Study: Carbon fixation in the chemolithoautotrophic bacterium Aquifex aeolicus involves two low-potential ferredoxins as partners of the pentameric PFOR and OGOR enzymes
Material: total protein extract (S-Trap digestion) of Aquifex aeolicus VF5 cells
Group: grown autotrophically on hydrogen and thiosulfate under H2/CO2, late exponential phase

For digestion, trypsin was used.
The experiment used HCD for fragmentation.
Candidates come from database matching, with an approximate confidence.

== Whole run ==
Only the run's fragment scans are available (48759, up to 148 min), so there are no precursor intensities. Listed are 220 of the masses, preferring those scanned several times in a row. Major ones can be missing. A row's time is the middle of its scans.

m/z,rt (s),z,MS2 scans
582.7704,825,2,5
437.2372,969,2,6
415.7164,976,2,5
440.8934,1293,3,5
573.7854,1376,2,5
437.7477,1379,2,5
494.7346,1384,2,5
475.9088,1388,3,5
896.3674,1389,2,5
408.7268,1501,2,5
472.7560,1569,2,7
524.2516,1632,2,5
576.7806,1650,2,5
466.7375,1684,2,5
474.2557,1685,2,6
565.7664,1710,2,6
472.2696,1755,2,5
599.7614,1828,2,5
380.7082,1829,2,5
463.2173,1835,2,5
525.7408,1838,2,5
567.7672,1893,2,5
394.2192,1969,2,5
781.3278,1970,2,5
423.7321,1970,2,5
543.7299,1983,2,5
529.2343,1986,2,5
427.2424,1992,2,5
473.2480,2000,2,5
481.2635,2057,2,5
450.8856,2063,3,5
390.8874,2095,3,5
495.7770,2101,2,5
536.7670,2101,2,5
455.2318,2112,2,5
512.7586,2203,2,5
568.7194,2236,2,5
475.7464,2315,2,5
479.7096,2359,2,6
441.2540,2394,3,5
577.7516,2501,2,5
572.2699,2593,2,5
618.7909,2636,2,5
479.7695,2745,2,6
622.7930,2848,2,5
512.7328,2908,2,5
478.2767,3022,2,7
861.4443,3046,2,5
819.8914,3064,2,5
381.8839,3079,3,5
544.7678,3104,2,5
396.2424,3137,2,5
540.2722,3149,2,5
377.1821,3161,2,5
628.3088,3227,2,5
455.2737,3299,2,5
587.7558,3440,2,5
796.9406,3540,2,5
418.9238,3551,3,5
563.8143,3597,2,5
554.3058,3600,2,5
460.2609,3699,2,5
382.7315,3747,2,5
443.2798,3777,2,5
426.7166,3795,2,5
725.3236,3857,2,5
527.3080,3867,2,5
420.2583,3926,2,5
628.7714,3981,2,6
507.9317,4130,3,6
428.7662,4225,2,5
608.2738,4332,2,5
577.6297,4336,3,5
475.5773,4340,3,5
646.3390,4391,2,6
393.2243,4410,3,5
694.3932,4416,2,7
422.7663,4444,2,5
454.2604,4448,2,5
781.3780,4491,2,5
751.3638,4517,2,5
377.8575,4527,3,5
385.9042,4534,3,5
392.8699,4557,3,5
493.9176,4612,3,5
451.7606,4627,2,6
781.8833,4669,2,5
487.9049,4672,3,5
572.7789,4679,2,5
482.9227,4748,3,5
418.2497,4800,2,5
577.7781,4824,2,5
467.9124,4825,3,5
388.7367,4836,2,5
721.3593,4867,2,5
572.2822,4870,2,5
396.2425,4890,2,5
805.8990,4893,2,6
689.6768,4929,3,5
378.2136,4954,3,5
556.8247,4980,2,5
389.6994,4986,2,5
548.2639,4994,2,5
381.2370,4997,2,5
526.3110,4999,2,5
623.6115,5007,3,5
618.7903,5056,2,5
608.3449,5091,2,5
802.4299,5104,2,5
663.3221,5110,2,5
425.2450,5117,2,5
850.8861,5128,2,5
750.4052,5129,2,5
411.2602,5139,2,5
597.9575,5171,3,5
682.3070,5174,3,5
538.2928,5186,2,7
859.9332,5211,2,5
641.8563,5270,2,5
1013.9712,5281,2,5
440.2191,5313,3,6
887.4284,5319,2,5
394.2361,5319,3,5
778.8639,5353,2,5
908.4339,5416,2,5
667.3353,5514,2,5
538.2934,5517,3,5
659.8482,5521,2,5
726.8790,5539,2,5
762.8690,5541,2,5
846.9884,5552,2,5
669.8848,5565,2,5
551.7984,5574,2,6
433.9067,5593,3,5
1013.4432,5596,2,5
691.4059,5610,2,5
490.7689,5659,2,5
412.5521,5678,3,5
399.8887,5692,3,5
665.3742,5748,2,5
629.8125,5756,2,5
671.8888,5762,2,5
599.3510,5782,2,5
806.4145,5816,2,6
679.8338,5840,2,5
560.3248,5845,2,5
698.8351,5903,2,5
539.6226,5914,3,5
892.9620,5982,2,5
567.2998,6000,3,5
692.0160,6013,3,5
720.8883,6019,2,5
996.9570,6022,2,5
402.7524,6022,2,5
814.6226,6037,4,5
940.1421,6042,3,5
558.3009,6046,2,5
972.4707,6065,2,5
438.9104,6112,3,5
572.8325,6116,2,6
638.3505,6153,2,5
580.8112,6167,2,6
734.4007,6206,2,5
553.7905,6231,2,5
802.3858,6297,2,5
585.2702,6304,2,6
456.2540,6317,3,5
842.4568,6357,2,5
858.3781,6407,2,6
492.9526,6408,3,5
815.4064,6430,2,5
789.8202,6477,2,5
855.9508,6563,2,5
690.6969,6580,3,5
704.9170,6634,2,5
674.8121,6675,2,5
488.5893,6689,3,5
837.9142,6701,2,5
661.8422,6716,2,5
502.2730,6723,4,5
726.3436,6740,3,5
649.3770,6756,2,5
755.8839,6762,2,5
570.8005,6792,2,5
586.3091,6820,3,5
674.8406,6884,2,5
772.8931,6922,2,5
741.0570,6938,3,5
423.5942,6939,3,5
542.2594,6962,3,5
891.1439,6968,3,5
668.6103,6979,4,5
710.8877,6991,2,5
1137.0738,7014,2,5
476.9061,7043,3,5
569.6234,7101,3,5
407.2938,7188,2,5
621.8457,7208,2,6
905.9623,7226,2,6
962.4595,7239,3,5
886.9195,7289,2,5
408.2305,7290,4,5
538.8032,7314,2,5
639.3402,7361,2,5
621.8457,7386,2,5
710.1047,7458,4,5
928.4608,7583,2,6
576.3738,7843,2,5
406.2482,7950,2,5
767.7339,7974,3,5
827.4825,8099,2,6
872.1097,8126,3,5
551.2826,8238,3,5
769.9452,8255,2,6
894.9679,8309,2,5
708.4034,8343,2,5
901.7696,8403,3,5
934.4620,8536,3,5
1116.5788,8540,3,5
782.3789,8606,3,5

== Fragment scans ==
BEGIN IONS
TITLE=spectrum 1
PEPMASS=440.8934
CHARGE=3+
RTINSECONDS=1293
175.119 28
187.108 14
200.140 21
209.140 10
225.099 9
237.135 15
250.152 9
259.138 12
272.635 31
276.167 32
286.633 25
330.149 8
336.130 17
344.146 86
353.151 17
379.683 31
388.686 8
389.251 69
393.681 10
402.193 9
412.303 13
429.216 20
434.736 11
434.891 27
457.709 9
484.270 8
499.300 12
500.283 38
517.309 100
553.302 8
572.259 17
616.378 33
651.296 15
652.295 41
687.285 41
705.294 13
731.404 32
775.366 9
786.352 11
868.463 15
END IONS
Peak identities: y(1) at 175.12; int. HV-CO at 209.14; int. SH at 225.10; int. HV at 237.14; y(4)-H2O++ at 250.15; y(2)-NH3 at 259.14; y(2) at 276.17; b(5)-H2O++ at 286.63; b(3)-H2O at 336.13; b(6)-H2O++ at 344.15; b(6)++ at 353.15; y(3) at 389.25; b(7)-H2O++ at 393.68; y(7)++ at 434.74; p-H2O+++ at 434.89; b(8)-H2O++ at 457.71; y(8)++ at 484.27; y(4)-H2O at 499.30; y(4)-NH3 at 500.28; y(4) at 517.31; b(5)-H2O at 572.26; y(5) at 616.38; b(6)-H2O at 687.29; b(6) at 705.29; y(6) at 731.40; b(7)-H2O at 786.35; y(7) at 868.46
Shortlist: {"ESHVHDVQITR": 0.99}

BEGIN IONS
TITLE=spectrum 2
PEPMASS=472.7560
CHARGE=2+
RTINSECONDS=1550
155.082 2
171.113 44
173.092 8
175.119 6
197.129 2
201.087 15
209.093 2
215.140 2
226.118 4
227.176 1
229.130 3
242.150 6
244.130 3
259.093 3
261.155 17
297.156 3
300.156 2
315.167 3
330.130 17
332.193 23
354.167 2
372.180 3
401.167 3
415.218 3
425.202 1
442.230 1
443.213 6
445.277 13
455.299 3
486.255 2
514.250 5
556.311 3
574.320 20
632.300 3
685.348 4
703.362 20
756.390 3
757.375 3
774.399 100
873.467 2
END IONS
Peak identities: b(2) at 171.11; int. AE-CO at 173.09; int. AE at 201.09; b(3) at 242.15; y(2)-NH3 at 244.13; int. EE at 259.09; y(2) at 261.16; int. VAE at 300.16; y(3)-NH3 at 315.17; int. AEE at 330.13; y(3) at 332.19; int. AEEI at 443.21; y(4) at 445.28; y(5)-H2O at 556.31; y(5) at 574.32; y(6)-H2O at 685.35; y(6) at 703.36; y(7)-H2O at 756.39; y(7)-NH3 at 757.38; y(7) at 774.40; y(8) at 873.47
Shortlist: {"AVAEEIANK": 0.99}

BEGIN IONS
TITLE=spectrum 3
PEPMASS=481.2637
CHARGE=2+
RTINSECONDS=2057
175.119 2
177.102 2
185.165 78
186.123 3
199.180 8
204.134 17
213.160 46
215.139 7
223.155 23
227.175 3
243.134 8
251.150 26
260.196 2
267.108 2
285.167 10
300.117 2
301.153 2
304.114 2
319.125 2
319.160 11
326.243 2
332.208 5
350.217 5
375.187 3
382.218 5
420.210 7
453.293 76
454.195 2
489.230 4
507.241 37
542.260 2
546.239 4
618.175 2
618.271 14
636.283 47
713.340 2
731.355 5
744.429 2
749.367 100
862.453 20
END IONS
Peak identities: a(2) at 185.17; y(2)-H2O at 186.12; int. LI-CO at 199.18; y(2) at 204.13; b(2) at 213.16; int. IE-CO at 215.14; int. LI at 227.18; int. IE at 243.13; y(3)-H2O at 301.15; int. STD at 304.11; y(3) at 319.16; b(3) at 326.24; y(7)++ at 375.19; y(4) at 420.21; y(5)-H2O at 489.23; y(5) at 507.24; y(6)-H2O at 618.27; y(6) at 636.28; y(7)-H2O at 731.36; y(7) at 749.37; y(8) at 862.45
Shortlist: {"VLIESTDGK": 0.99}

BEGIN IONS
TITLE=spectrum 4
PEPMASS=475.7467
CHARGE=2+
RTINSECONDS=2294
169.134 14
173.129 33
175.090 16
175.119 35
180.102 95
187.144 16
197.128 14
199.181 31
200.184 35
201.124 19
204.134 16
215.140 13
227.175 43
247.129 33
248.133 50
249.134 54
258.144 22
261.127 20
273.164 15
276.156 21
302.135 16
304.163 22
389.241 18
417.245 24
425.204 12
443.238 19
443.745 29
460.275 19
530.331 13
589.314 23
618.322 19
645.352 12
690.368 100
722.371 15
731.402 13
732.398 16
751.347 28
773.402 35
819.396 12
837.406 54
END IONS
Peak identities: b(2)-CH4SO at 197.13; y(2)-H2O at 258.14; b(2) at 261.13; y(2) at 276.16; int. TEA at 302.14; y(3) at 389.24; p-CH4SO++ at 443.75; y(4) at 460.28; y(5) at 589.31; y(6) at 690.37; y(7)-CH4SO at 773.40; y(7)-H2O at 819.40; y(7) at 837.41
Shortlist: {"IM(+15.99)TEALEK": 0.99}

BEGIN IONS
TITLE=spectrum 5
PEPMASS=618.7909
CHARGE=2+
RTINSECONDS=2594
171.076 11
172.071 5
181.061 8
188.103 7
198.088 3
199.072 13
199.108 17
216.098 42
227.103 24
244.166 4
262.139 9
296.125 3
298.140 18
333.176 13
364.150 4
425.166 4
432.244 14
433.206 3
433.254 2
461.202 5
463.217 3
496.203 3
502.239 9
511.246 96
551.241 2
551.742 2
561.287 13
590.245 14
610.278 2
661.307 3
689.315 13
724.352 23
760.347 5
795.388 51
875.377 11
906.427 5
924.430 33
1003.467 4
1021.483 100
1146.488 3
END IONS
Peak identities: a(2) at 188.10; b(2)-H2O at 198.09; b(2)-NH3 at 199.07; int. PE-CO at 199.11; b(2) at 216.10; int. PE at 227.10; y(2) at 262.14; b(3)-NH3 at 296.13; int. PEA at 298.14; y(3) at 333.18; int. EAY at 364.15; b(4)-NH3 at 425.17; y(4) at 432.24; int. PEAY at 461.20; int. AYEV at 463.22; b(5)-NH3 at 496.20; y(9)-H2O++ at 502.24; y(9)++ at 511.25; y(5) at 561.29; int. PEAYE at 590.25; p-NH3++ at 610.28; int. PEAYEV at 689.32; y(6) at 724.35; y(7) at 795.39; y(8)-H2O at 906.43; y(8) at 924.43; y(9)-H2O at 1003.47; y(9) at 1021.48
Shortlist: {"TNPEAYEVADK": 0.99}

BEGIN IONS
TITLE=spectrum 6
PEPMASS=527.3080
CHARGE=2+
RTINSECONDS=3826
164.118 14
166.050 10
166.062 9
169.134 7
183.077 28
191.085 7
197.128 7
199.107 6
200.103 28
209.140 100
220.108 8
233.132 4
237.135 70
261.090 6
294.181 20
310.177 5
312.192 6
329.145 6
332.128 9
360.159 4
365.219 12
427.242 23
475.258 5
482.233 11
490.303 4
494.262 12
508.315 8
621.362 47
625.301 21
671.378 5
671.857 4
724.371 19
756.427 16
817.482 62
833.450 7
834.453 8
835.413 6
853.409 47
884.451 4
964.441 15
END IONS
Peak identities: int. VP-CO at 169.13; int. VP at 197.13; int. PT at 199.11; a(2) at 209.14; b(2) at 237.14; y(2) at 310.18; int. PTL at 312.19; int. PTLY at 475.26; int. PVPTL at 508.32; y(5) at 621.36; int. PVPTLY at 671.38; y(7) at 817.48
Shortlist: {"HVPVPTLYK": 0.90}
Probable second peptide in the scan: AQEVMEAFK, 2+, precursor 526.76. Ions: b(2) at 200.10; y(2) at 294.18; b(3) at 329.15; y(3) at 365.22; y(4) at 494.26; y(5) at 625.30; y(6) at 724.37; y(7) at 853.41

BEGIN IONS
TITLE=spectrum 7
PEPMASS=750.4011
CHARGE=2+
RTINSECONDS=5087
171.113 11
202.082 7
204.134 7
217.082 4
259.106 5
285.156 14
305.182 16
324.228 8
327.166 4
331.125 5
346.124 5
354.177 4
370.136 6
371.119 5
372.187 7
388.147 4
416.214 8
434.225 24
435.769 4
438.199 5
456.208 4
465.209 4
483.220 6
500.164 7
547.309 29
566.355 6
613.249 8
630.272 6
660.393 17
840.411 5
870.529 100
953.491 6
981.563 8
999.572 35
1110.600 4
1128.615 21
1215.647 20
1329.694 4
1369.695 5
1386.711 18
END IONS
Peak identities: b(2) at 171.11; int. NS at 202.08; y(2) at 204.13; int. SE at 217.08; int. GNS at 259.11; b(3) at 285.16; y(3) at 305.18; int. PII at 324.23; int. NSE at 331.13; int. SEE at 346.12; b(4)-H2O at 354.18; b(4) at 372.19; int. GNSE at 388.15; y(4)-H2O at 416.21; y(4) at 434.23; y(8)++ at 435.77; b(5)-H2O at 483.22; y(5) at 547.31; int. PIIIE at 566.36; b(6)-NH3 at 613.25; b(6) at 630.27; y(6) at 660.39; b(8) at 840.41; y(8) at 870.53; b(9) at 953.49; y(9)-H2O at 981.56; y(9) at 999.57; y(10)-H2O at 1110.60; y(10) at 1128.62; y(11) at 1215.65; y(12) at 1329.69; y(13)-NH3 at 1369.70; y(13) at 1386.71
Shortlist: {"IGNSEEPIIIETGK": 0.99}

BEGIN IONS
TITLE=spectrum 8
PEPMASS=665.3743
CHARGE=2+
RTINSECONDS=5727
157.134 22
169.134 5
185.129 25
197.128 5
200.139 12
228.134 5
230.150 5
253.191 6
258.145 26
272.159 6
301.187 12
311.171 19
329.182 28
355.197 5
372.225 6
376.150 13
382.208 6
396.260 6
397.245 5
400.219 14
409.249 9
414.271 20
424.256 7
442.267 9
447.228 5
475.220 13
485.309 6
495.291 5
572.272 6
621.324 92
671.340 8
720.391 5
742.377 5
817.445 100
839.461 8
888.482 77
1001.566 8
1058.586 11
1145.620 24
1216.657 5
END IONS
Peak identities: a(2) at 157.13; int. PV-CO at 169.13; b(2) at 185.13; int. PV at 197.13; int. SGI at 258.15; b(3) at 272.16; a(4) at 301.19; b(4)-H2O at 311.17; b(4) at 329.18; int. PDY at 376.15; y(7)-H2O++ at 400.22; y(3) at 409.25; a(5) at 414.27; b(5)-H2O at 424.26; b(5) at 442.27; int. VPDY at 475.22; b(6)-H2O at 495.29; int. PVPDY at 572.27; y(5) at 621.32; int. PVPDYV at 671.34; y(6) at 720.39; y(7) at 817.45; y(8) at 888.48; y(9) at 1001.57; y(10) at 1058.59; y(11) at 1145.62; y(12) at 1216.66
Shortlist: {"LASGIAPVPDYVK": 0.99}

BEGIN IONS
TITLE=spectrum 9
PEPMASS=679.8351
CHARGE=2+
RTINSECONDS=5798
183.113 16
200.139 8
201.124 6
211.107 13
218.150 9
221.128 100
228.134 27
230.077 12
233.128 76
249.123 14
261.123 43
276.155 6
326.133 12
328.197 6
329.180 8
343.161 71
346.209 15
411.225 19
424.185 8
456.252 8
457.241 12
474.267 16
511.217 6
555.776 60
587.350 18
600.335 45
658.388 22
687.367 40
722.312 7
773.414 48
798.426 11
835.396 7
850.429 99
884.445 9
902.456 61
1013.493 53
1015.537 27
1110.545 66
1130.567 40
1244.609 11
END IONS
Peak identities: a(2) at 221.13; int. PY-CO at 233.13; b(2) at 249.12; int. PY at 261.12; y(2) at 276.16; int. PYY at 424.19; int. PYYS at 511.22; y(9)++ at 555.78; y(5) at 600.34; y(6) at 687.37; int. PYYSPN at 722.31; y(7) at 850.43; y(8) at 1013.49; y(9) at 1110.55
Shortlist: {"TFPYYSPNIEK": 0.99}
Probable second peptide in the scan: LNDLEDALQQAK, 2+, precursor 679.35. Ions: y(2) at 218.15; b(2) at 228.13; b(3) at 343.16; y(3) at 346.21; y(4) at 474.27; y(5) at 587.35; y(6) at 658.39; y(7) at 773.41; y(8) at 902.46; y(9) at 1015.54; y(10) at 1130.57; y(11) at 1244.61

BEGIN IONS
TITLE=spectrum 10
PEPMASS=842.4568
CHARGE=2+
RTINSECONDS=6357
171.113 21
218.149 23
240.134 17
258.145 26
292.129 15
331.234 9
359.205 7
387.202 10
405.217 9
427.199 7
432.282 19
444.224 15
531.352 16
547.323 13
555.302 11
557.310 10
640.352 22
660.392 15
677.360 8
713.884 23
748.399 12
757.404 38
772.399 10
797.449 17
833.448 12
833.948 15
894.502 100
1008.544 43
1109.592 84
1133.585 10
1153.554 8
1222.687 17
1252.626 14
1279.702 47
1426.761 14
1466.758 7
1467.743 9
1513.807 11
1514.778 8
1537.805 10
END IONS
Peak identities: b(2) at 171.11; y(2) at 218.15; b(3)-H2O at 240.13; b(3) at 258.15; int. SFG at 292.13; y(3) at 331.23; b(4)-H2O at 387.20; b(4) at 405.22; y(4) at 432.28; b(5)-H2O at 444.22; y(5) at 531.35; y(10)++ at 555.30; b(6)-H2O at 557.31; y(12)++ at 640.35; y(6) at 660.39; int. PHEVTL at 677.36; y(13)++ at 713.88; y(14)-H2O++ at 748.40; y(14)++ at 757.40; b(8)-H2O at 772.40; y(7) at 797.45; p-H2O++ at 833.45; p-NH3++ at 833.95; y(8) at 894.50; y(9) at 1008.54; y(10) at 1109.59; b(11) at 1153.55; y(11) at 1222.69; b(12) at 1252.63; y(12) at 1279.70; y(13) at 1426.76; b(14) at 1466.76; y(14) at 1513.81; b(15) at 1537.81
Shortlist: {"GLSFGLTNPHEVTLAK": 0.99}

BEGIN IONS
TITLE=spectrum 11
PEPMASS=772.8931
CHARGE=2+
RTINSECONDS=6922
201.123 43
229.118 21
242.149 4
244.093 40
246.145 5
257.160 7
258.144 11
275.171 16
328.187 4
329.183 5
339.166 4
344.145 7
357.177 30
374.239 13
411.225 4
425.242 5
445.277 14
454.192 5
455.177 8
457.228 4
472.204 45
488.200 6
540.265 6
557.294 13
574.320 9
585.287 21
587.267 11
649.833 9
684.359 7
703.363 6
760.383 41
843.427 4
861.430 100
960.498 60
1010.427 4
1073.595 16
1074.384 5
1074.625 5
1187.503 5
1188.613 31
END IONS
Peak identities: a(2) at 201.12; b(2) at 229.12; int. LQ at 242.15; int. QD at 244.09; y(2)-H2O at 257.16; y(2)-NH3 at 258.14; y(2) at 275.17; int. DLV at 328.19; a(3) at 329.18; b(3)-H2O at 339.17; b(3) at 357.18; y(3) at 374.24; y(4) at 445.28; b(4)-H2O at 454.19; b(4)-NH3 at 455.18; b(4) at 472.20; y(5)-NH3 at 557.29; y(5) at 574.32; b(5) at 585.29; y(12)-H2O++ at 649.83; b(6) at 684.36; y(6) at 703.36; y(7) at 760.38; y(8)-H2O at 843.43; y(8) at 861.43; y(9) at 960.50; y(11) at 1188.61
Shortlist: {"DLQDLVTGEEAVQK": 0.99}

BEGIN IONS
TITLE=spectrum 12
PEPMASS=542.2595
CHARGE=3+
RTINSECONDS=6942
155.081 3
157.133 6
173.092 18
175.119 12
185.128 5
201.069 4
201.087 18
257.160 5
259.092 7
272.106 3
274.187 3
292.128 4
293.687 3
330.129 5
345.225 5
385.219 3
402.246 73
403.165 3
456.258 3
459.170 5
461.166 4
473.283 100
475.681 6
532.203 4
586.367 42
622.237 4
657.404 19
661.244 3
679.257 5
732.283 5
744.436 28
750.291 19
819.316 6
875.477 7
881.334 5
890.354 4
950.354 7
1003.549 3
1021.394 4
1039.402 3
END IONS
Peak identities: int. AI-CO at 157.13; a(2) at 173.09; y(1) at 175.12; int. AI at 185.13; b(2) at 201.09; y(2)-NH3 at 257.16; int. EE at 259.09; y(2) at 274.19; int. YGA at 292.13; y(6)++ at 293.69; b(3) at 330.13; y(3) at 345.23; y(4)-NH3 at 385.22; y(4) at 402.25; y(5)-NH3 at 456.26; b(4) at 459.17; y(5) at 473.28; y(6) at 586.37; b(5) at 622.24; y(7) at 657.40; b(6)-H2O at 661.24; b(6) at 679.26; b(7)-H2O at 732.28; y(8) at 744.44; b(7) at 750.29; y(9) at 875.48; b(8) at 881.33; b(9)-H2O at 950.35; b(10)-H2O at 1021.39; b(10) at 1039.40
Shortlist: {"AEEEYGAMSAIAGAVR": 0.99}

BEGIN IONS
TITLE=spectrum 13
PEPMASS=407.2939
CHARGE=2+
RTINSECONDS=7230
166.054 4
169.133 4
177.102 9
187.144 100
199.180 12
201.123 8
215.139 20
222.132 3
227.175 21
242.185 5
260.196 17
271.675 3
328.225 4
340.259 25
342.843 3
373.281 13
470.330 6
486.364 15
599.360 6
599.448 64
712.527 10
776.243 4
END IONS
Peak identities: a(2) at 187.14; int. LL-CO at 199.18; b(2) at 215.14; int. LL at 227.18; y(2)-H2O at 242.19; y(2) at 260.20; b(3) at 328.23; int. LLL at 340.26; y(3) at 373.28; y(4) at 486.36; y(5) at 599.45; y(6) at 712.53
Shortlist: {"TLLLLLK": 0.99}

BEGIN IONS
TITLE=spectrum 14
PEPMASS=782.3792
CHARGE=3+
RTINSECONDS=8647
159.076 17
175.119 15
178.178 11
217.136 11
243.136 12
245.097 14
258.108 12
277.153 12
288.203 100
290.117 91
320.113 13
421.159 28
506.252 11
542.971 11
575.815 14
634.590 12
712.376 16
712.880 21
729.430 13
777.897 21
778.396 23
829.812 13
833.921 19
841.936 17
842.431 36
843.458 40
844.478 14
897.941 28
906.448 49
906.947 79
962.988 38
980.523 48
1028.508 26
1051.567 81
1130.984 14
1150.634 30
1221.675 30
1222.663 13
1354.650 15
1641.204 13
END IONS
Peak identities: b(2) at 159.08; y(1) at 175.12; int. EQ at 258.11; y(2) at 288.20; b(3) at 290.12; b(4) at 421.16; y(10)++ at 575.82; y(13)++ at 712.38; y(13)++ M+1 at 712.88; y(6) at 729.43; y(14)++ at 777.90; y(14)++ M+1 at 778.40; y(15)++ at 841.94; y(7) at 843.46; y(16)-NH3++ at 897.94; y(16)++ at 906.45; y(16)++ M+1 at 906.95; y(17)++ at 962.99; y(8) at 980.52; y(18)++ at 1028.51; y(9) at 1051.57; y(10) at 1150.63; y(11) at 1221.68
Shortlist: {"TGMMIEQMAMAVAHNIVNDIR": 0.99}

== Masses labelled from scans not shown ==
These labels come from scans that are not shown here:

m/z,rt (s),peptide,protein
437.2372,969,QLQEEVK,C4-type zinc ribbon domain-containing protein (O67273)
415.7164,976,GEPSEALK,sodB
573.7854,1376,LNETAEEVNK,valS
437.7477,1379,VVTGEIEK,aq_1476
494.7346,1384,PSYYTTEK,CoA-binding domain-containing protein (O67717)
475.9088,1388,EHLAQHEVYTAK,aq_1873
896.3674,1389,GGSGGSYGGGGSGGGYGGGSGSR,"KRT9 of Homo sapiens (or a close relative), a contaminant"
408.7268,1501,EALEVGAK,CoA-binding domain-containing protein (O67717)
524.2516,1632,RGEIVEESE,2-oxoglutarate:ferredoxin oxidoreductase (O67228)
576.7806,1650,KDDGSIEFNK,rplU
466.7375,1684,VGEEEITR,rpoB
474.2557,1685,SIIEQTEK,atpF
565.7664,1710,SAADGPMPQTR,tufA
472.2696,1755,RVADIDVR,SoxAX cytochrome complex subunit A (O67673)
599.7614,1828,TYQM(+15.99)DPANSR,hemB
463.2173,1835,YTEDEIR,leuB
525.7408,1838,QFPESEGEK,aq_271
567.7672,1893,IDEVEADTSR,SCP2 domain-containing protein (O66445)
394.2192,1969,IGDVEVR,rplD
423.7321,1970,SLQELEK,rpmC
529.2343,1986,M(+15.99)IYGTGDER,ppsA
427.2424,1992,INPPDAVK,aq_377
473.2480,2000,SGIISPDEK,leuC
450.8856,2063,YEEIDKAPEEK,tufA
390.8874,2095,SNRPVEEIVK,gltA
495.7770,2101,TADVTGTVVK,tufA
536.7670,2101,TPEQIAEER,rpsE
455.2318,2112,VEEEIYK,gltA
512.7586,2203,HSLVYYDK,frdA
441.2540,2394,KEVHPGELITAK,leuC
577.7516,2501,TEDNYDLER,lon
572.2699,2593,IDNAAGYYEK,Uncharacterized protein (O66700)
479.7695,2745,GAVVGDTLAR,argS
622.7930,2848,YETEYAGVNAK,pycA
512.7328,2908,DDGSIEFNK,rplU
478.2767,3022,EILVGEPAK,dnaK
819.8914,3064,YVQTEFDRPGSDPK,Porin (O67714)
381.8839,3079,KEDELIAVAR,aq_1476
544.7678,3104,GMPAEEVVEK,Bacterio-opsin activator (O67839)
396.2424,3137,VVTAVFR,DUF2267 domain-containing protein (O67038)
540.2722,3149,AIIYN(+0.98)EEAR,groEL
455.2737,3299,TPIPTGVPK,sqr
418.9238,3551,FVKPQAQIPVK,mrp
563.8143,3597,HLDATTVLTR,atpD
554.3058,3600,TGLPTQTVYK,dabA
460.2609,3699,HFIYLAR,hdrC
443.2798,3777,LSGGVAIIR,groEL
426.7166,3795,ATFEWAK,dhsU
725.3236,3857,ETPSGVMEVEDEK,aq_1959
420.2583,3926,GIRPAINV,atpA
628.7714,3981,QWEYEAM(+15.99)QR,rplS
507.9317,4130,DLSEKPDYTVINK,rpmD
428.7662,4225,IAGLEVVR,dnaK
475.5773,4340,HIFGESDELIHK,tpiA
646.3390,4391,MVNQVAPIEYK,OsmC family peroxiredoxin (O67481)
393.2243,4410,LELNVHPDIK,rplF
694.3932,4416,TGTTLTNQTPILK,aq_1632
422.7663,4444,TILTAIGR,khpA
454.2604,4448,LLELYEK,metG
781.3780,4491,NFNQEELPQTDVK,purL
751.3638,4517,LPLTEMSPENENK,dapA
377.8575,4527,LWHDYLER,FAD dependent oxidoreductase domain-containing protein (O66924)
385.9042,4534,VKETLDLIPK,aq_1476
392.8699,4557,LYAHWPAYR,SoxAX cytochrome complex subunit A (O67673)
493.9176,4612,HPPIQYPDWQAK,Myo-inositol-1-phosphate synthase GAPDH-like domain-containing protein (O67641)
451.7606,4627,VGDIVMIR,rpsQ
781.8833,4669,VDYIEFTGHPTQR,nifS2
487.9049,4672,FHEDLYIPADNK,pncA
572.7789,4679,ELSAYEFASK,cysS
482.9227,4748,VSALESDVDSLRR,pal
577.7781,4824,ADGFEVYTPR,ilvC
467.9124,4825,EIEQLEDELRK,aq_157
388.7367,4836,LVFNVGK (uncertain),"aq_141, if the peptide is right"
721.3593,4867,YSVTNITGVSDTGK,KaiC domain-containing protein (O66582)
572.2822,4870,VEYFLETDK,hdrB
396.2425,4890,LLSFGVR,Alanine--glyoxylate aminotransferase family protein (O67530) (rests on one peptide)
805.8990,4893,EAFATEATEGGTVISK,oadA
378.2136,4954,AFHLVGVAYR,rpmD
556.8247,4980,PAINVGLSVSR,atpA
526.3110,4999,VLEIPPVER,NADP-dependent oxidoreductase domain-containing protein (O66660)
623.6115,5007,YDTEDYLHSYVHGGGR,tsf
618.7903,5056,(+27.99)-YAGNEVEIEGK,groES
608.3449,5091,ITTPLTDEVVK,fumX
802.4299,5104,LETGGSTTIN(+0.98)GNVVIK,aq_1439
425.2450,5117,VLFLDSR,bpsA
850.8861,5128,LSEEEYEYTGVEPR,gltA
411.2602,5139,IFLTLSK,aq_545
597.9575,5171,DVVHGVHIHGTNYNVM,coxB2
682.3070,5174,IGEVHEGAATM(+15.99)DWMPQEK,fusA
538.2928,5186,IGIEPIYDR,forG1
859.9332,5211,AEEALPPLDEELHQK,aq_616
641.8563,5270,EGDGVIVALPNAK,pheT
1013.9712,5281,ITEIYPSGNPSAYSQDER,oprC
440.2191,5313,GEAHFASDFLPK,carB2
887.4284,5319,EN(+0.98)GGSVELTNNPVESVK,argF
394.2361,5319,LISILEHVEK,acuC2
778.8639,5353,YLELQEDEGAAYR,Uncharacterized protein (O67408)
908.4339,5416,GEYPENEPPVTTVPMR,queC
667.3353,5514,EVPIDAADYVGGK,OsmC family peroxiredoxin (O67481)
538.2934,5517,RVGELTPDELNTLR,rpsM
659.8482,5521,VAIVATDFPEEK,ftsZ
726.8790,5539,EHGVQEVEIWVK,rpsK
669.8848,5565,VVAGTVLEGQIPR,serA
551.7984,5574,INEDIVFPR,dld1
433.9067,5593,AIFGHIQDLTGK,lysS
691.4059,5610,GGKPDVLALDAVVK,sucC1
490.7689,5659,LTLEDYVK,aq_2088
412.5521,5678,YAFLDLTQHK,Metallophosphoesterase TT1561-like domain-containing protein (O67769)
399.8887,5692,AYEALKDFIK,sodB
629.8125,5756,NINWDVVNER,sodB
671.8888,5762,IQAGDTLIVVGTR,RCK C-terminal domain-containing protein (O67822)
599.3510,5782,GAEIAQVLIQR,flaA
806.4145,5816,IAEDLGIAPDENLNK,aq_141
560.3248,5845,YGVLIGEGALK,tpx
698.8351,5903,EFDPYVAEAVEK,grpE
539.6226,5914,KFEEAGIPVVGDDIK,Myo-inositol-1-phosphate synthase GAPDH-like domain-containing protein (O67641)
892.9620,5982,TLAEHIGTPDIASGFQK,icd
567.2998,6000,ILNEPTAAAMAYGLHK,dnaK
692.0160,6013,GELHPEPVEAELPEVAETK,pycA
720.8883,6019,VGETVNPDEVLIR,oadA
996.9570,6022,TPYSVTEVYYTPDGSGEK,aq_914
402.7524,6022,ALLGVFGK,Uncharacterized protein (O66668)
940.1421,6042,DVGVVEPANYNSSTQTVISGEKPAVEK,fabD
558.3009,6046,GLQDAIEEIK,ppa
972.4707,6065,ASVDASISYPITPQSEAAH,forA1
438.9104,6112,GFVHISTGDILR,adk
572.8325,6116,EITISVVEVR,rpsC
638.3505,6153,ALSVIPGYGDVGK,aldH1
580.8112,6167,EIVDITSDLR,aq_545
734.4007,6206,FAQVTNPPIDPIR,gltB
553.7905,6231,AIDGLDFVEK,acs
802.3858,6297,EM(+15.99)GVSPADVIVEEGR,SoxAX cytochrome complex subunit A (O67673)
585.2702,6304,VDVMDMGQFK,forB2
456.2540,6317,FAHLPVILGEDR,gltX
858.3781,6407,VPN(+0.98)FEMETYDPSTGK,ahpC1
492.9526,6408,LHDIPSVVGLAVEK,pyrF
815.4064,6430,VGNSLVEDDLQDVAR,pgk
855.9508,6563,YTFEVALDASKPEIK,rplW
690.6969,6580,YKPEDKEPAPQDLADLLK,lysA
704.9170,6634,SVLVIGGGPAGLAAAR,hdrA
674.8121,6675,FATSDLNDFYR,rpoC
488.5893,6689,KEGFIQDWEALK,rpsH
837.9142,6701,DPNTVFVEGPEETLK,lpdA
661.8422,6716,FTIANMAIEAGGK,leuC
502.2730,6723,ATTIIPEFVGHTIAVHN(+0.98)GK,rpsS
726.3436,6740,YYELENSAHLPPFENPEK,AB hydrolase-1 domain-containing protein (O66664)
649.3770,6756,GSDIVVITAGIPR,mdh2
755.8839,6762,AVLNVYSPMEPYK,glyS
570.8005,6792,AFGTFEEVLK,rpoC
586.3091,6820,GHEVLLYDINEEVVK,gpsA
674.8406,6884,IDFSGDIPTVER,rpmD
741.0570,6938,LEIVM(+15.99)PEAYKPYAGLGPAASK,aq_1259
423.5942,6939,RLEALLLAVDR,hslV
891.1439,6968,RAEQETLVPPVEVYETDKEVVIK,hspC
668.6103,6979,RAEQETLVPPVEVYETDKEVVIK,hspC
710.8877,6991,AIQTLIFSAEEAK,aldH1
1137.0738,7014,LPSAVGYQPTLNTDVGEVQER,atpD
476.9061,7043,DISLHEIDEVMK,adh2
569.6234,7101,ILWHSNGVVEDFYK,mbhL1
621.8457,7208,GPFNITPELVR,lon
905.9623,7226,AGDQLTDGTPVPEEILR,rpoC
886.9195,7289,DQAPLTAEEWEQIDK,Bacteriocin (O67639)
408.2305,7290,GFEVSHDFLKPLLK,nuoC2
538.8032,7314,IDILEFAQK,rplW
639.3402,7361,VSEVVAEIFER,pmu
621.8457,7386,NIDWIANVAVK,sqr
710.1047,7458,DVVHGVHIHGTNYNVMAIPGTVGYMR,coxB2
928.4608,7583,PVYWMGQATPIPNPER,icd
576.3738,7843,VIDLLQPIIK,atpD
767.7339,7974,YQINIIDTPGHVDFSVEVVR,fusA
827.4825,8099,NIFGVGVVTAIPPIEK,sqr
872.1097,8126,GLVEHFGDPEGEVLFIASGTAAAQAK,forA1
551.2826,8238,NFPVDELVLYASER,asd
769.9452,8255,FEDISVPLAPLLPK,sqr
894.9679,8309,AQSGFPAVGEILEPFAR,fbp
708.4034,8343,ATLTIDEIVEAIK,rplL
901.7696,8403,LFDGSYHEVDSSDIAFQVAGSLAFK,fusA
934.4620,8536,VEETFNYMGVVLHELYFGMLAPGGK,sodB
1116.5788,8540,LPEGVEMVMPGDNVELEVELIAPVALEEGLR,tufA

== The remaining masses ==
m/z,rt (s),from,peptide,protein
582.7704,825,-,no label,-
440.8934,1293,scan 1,ESHVHDVQITR,guaB
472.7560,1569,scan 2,AVAEEIANK,fabG
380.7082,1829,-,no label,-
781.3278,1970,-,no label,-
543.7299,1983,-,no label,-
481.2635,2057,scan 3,VLIESTDGK,cimA
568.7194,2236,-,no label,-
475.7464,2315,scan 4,IM(+15.99)TEALEK,dapL
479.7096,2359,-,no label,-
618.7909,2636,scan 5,TNPEAYEVADK,aspS
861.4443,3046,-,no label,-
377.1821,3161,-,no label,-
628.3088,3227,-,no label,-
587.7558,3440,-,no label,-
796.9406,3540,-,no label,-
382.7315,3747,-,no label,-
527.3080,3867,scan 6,HVPVPTLYK,Bacteriocin (O67639)
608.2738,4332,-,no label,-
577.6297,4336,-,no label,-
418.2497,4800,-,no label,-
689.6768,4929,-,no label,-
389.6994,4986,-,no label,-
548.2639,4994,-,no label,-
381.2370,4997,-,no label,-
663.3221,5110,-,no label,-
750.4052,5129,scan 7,IGNSEEPIIIETGK,pnp
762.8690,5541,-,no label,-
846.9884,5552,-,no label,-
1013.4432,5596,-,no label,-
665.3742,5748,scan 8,LASGIAPVPDYVK,mtaD
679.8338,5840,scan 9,TFPYYSPNIEK,rplS
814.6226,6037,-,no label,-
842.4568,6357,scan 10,GLSFGLTNPHEVTLAK,hemL
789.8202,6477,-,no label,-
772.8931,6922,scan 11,DLQDLVTGEEAVQK,gcvH2
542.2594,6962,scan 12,AEEEYGAMSAIAGAVR,forA2
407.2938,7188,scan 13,TLLLLLK,GTP-binding protein (O67698)
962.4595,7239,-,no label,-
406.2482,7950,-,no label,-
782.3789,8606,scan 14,TGMMIEQMAMAVAHNIVNDIR,sqr

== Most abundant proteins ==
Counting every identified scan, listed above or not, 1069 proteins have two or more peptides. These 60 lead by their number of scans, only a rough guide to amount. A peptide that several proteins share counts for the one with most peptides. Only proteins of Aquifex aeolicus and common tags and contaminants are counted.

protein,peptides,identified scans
"Chaperonin GroEL (groEL, O67943)",83,994
"Elongation factor Tu (tufA, O66429)",51,455
"Pyruvate carboxylase c-terminal domain (pycA, O67484)",53,396
"ATP synthase subunit beta (atpD, O67828)",46,310
"DNA-directed RNA polymerase subunit beta' (rpoC, O67763)",89,305
"Sulfide-quinone reductase (sqr, O67931)",47,293
"Myo-inositol-1-phosphate synthase GAPDH-like domain-containing protein (aq_1763, O67641)",41,283
"Elongation factor G (fusA, O66428)",45,272
"ATP synthase subunit alpha (atpA, O66907)",35,255
"DNA-directed RNA polymerase subunit beta (rpoB, O67762)",73,245
"Fructose-1,6-bisphosphate aldolase/phosphatase (fbp, O67659)",31,242
"Ferredoxin oxidoreductase alpha subunit (forA2, O67229)",26,238
"Alkyl hydroperoxide reductase C (ahpC1, O66779)",19,238
"Ferredoxin oxidoreductase alpha subunit (forA1, O67254)",27,237
"Succinyl-CoA ligase beta subunit (sucC1, O67330)",30,225
"Outer membrane protein c (oprC, O66812)",42,209
"Porin (aq_1862, O67714)",36,194
"Superoxide dismutase [Fe] (sodB, O67470)",33,192
"Hydrogenase large subunit (mbhL1, O66895)",31,185
"Phosphoenolpyruvate synthase (ppsA, O67899)",44,175
"Isocitrate dehydrogenase [NADP] (icd, O67480)",28,167
"Ferredoxin oxidoreductase gamma subunit (forG2, O67231)",35,165
"Glutamine synthetase (glnA, O66514)",38,164
"Chaperone protein DnaK (dnaK, O67118)",37,161
"Chaperone protein ClpB (clpB, O67588)",59,160
"Aconitate hydratase A (aco, O67656)",40,158
"5-methyltetrahydropteroyltriglutamate--homocysteine methyltransferase (metE, O67606)",43,155
"Polyribonucleotide nucleotidyltransferase (pnp, O66593)",43,154
"Succinyl-CoA ligase alpha subunit (sucD1, O67729)",25,152
"Valine--tRNA ligase (valS, O67411)",58,149
"Ferredoxin oxidoreductase beta subunit (forB2, O67230)",19,144
"Lon protease (lon, O66605)",38,143
"Uncharacterized protein aq_545 (aq_545, O66822)",23,143
"Cytochrome c peroxidase (cpx, O66533)",23,142
"Pyruvate carboxylase n-terminal domain (pycB, O67483)",33,141
"Co-chaperonin GroES (groES, O67942)",11,136
"Glutamate synthase [NADPH] large chain (gltB, O67512)",48,135
"Small ribosomal subunit protein bS1 (rpsA, O67462)",37,133
"Malate dehydrogenase 1 (mdh1, O67655)",17,130
"Flavocytochrome C sulfide dehydrogenase (dhsU, O66598)",24,126
"Small heat shock protein (Class I) (hspC, O67316)",15,126
"Propionate--CoA ligase (acs, O67872)",33,124
"ATP-dependent Clp protease (clpC, O67325)",41,121
"Cytochrome c552 (cycB1, O66981)",17,119
"Ketol-acid reductoisomerase (NADP(+)) (ilvC, O67289)",25,118
"Peroxiredoxin (aq_858, O67024)",15,118
"citrate synthase (unknown stereospecificity) (gltA, O66541)",24,117
"Uncharacterized protein (aq_199, O66578)",28,115
"Large ribosomal subunit protein uL1 (rplA, O67759)",16,115
"Elongation factor Ts (tsf, O66930)",18,113
"Probable inorganic carbon transporter subunit DabA (dabA, O67026)",44,112
"D-3-phosphoglycerate dehydrogenase (serA, O67741)",29,112
"N(4)-bis(aminopropyl)spermidine synthase (bpsA, O67635)",27,112
"Large ribosomal subunit protein bL12 (rplL, P0A466)",18,111
"Bacterio-opsin activator (aq_2056, O67839)",16,110
"Ferredoxin oxidoreductase gamma subunit (forG1, O67256)",26,109
"Metallophosphoesterase TT1561-like domain-containing protein (aq_1956, O67769)",20,107
"Putative carboxymethylenebutenolidase (aq_1997, O67802)",18,107
"cysteine desulfurase (nifS2, O66947)",22,106
"Large ribosomal subunit protein uL2 (rplB, O66434)",16,105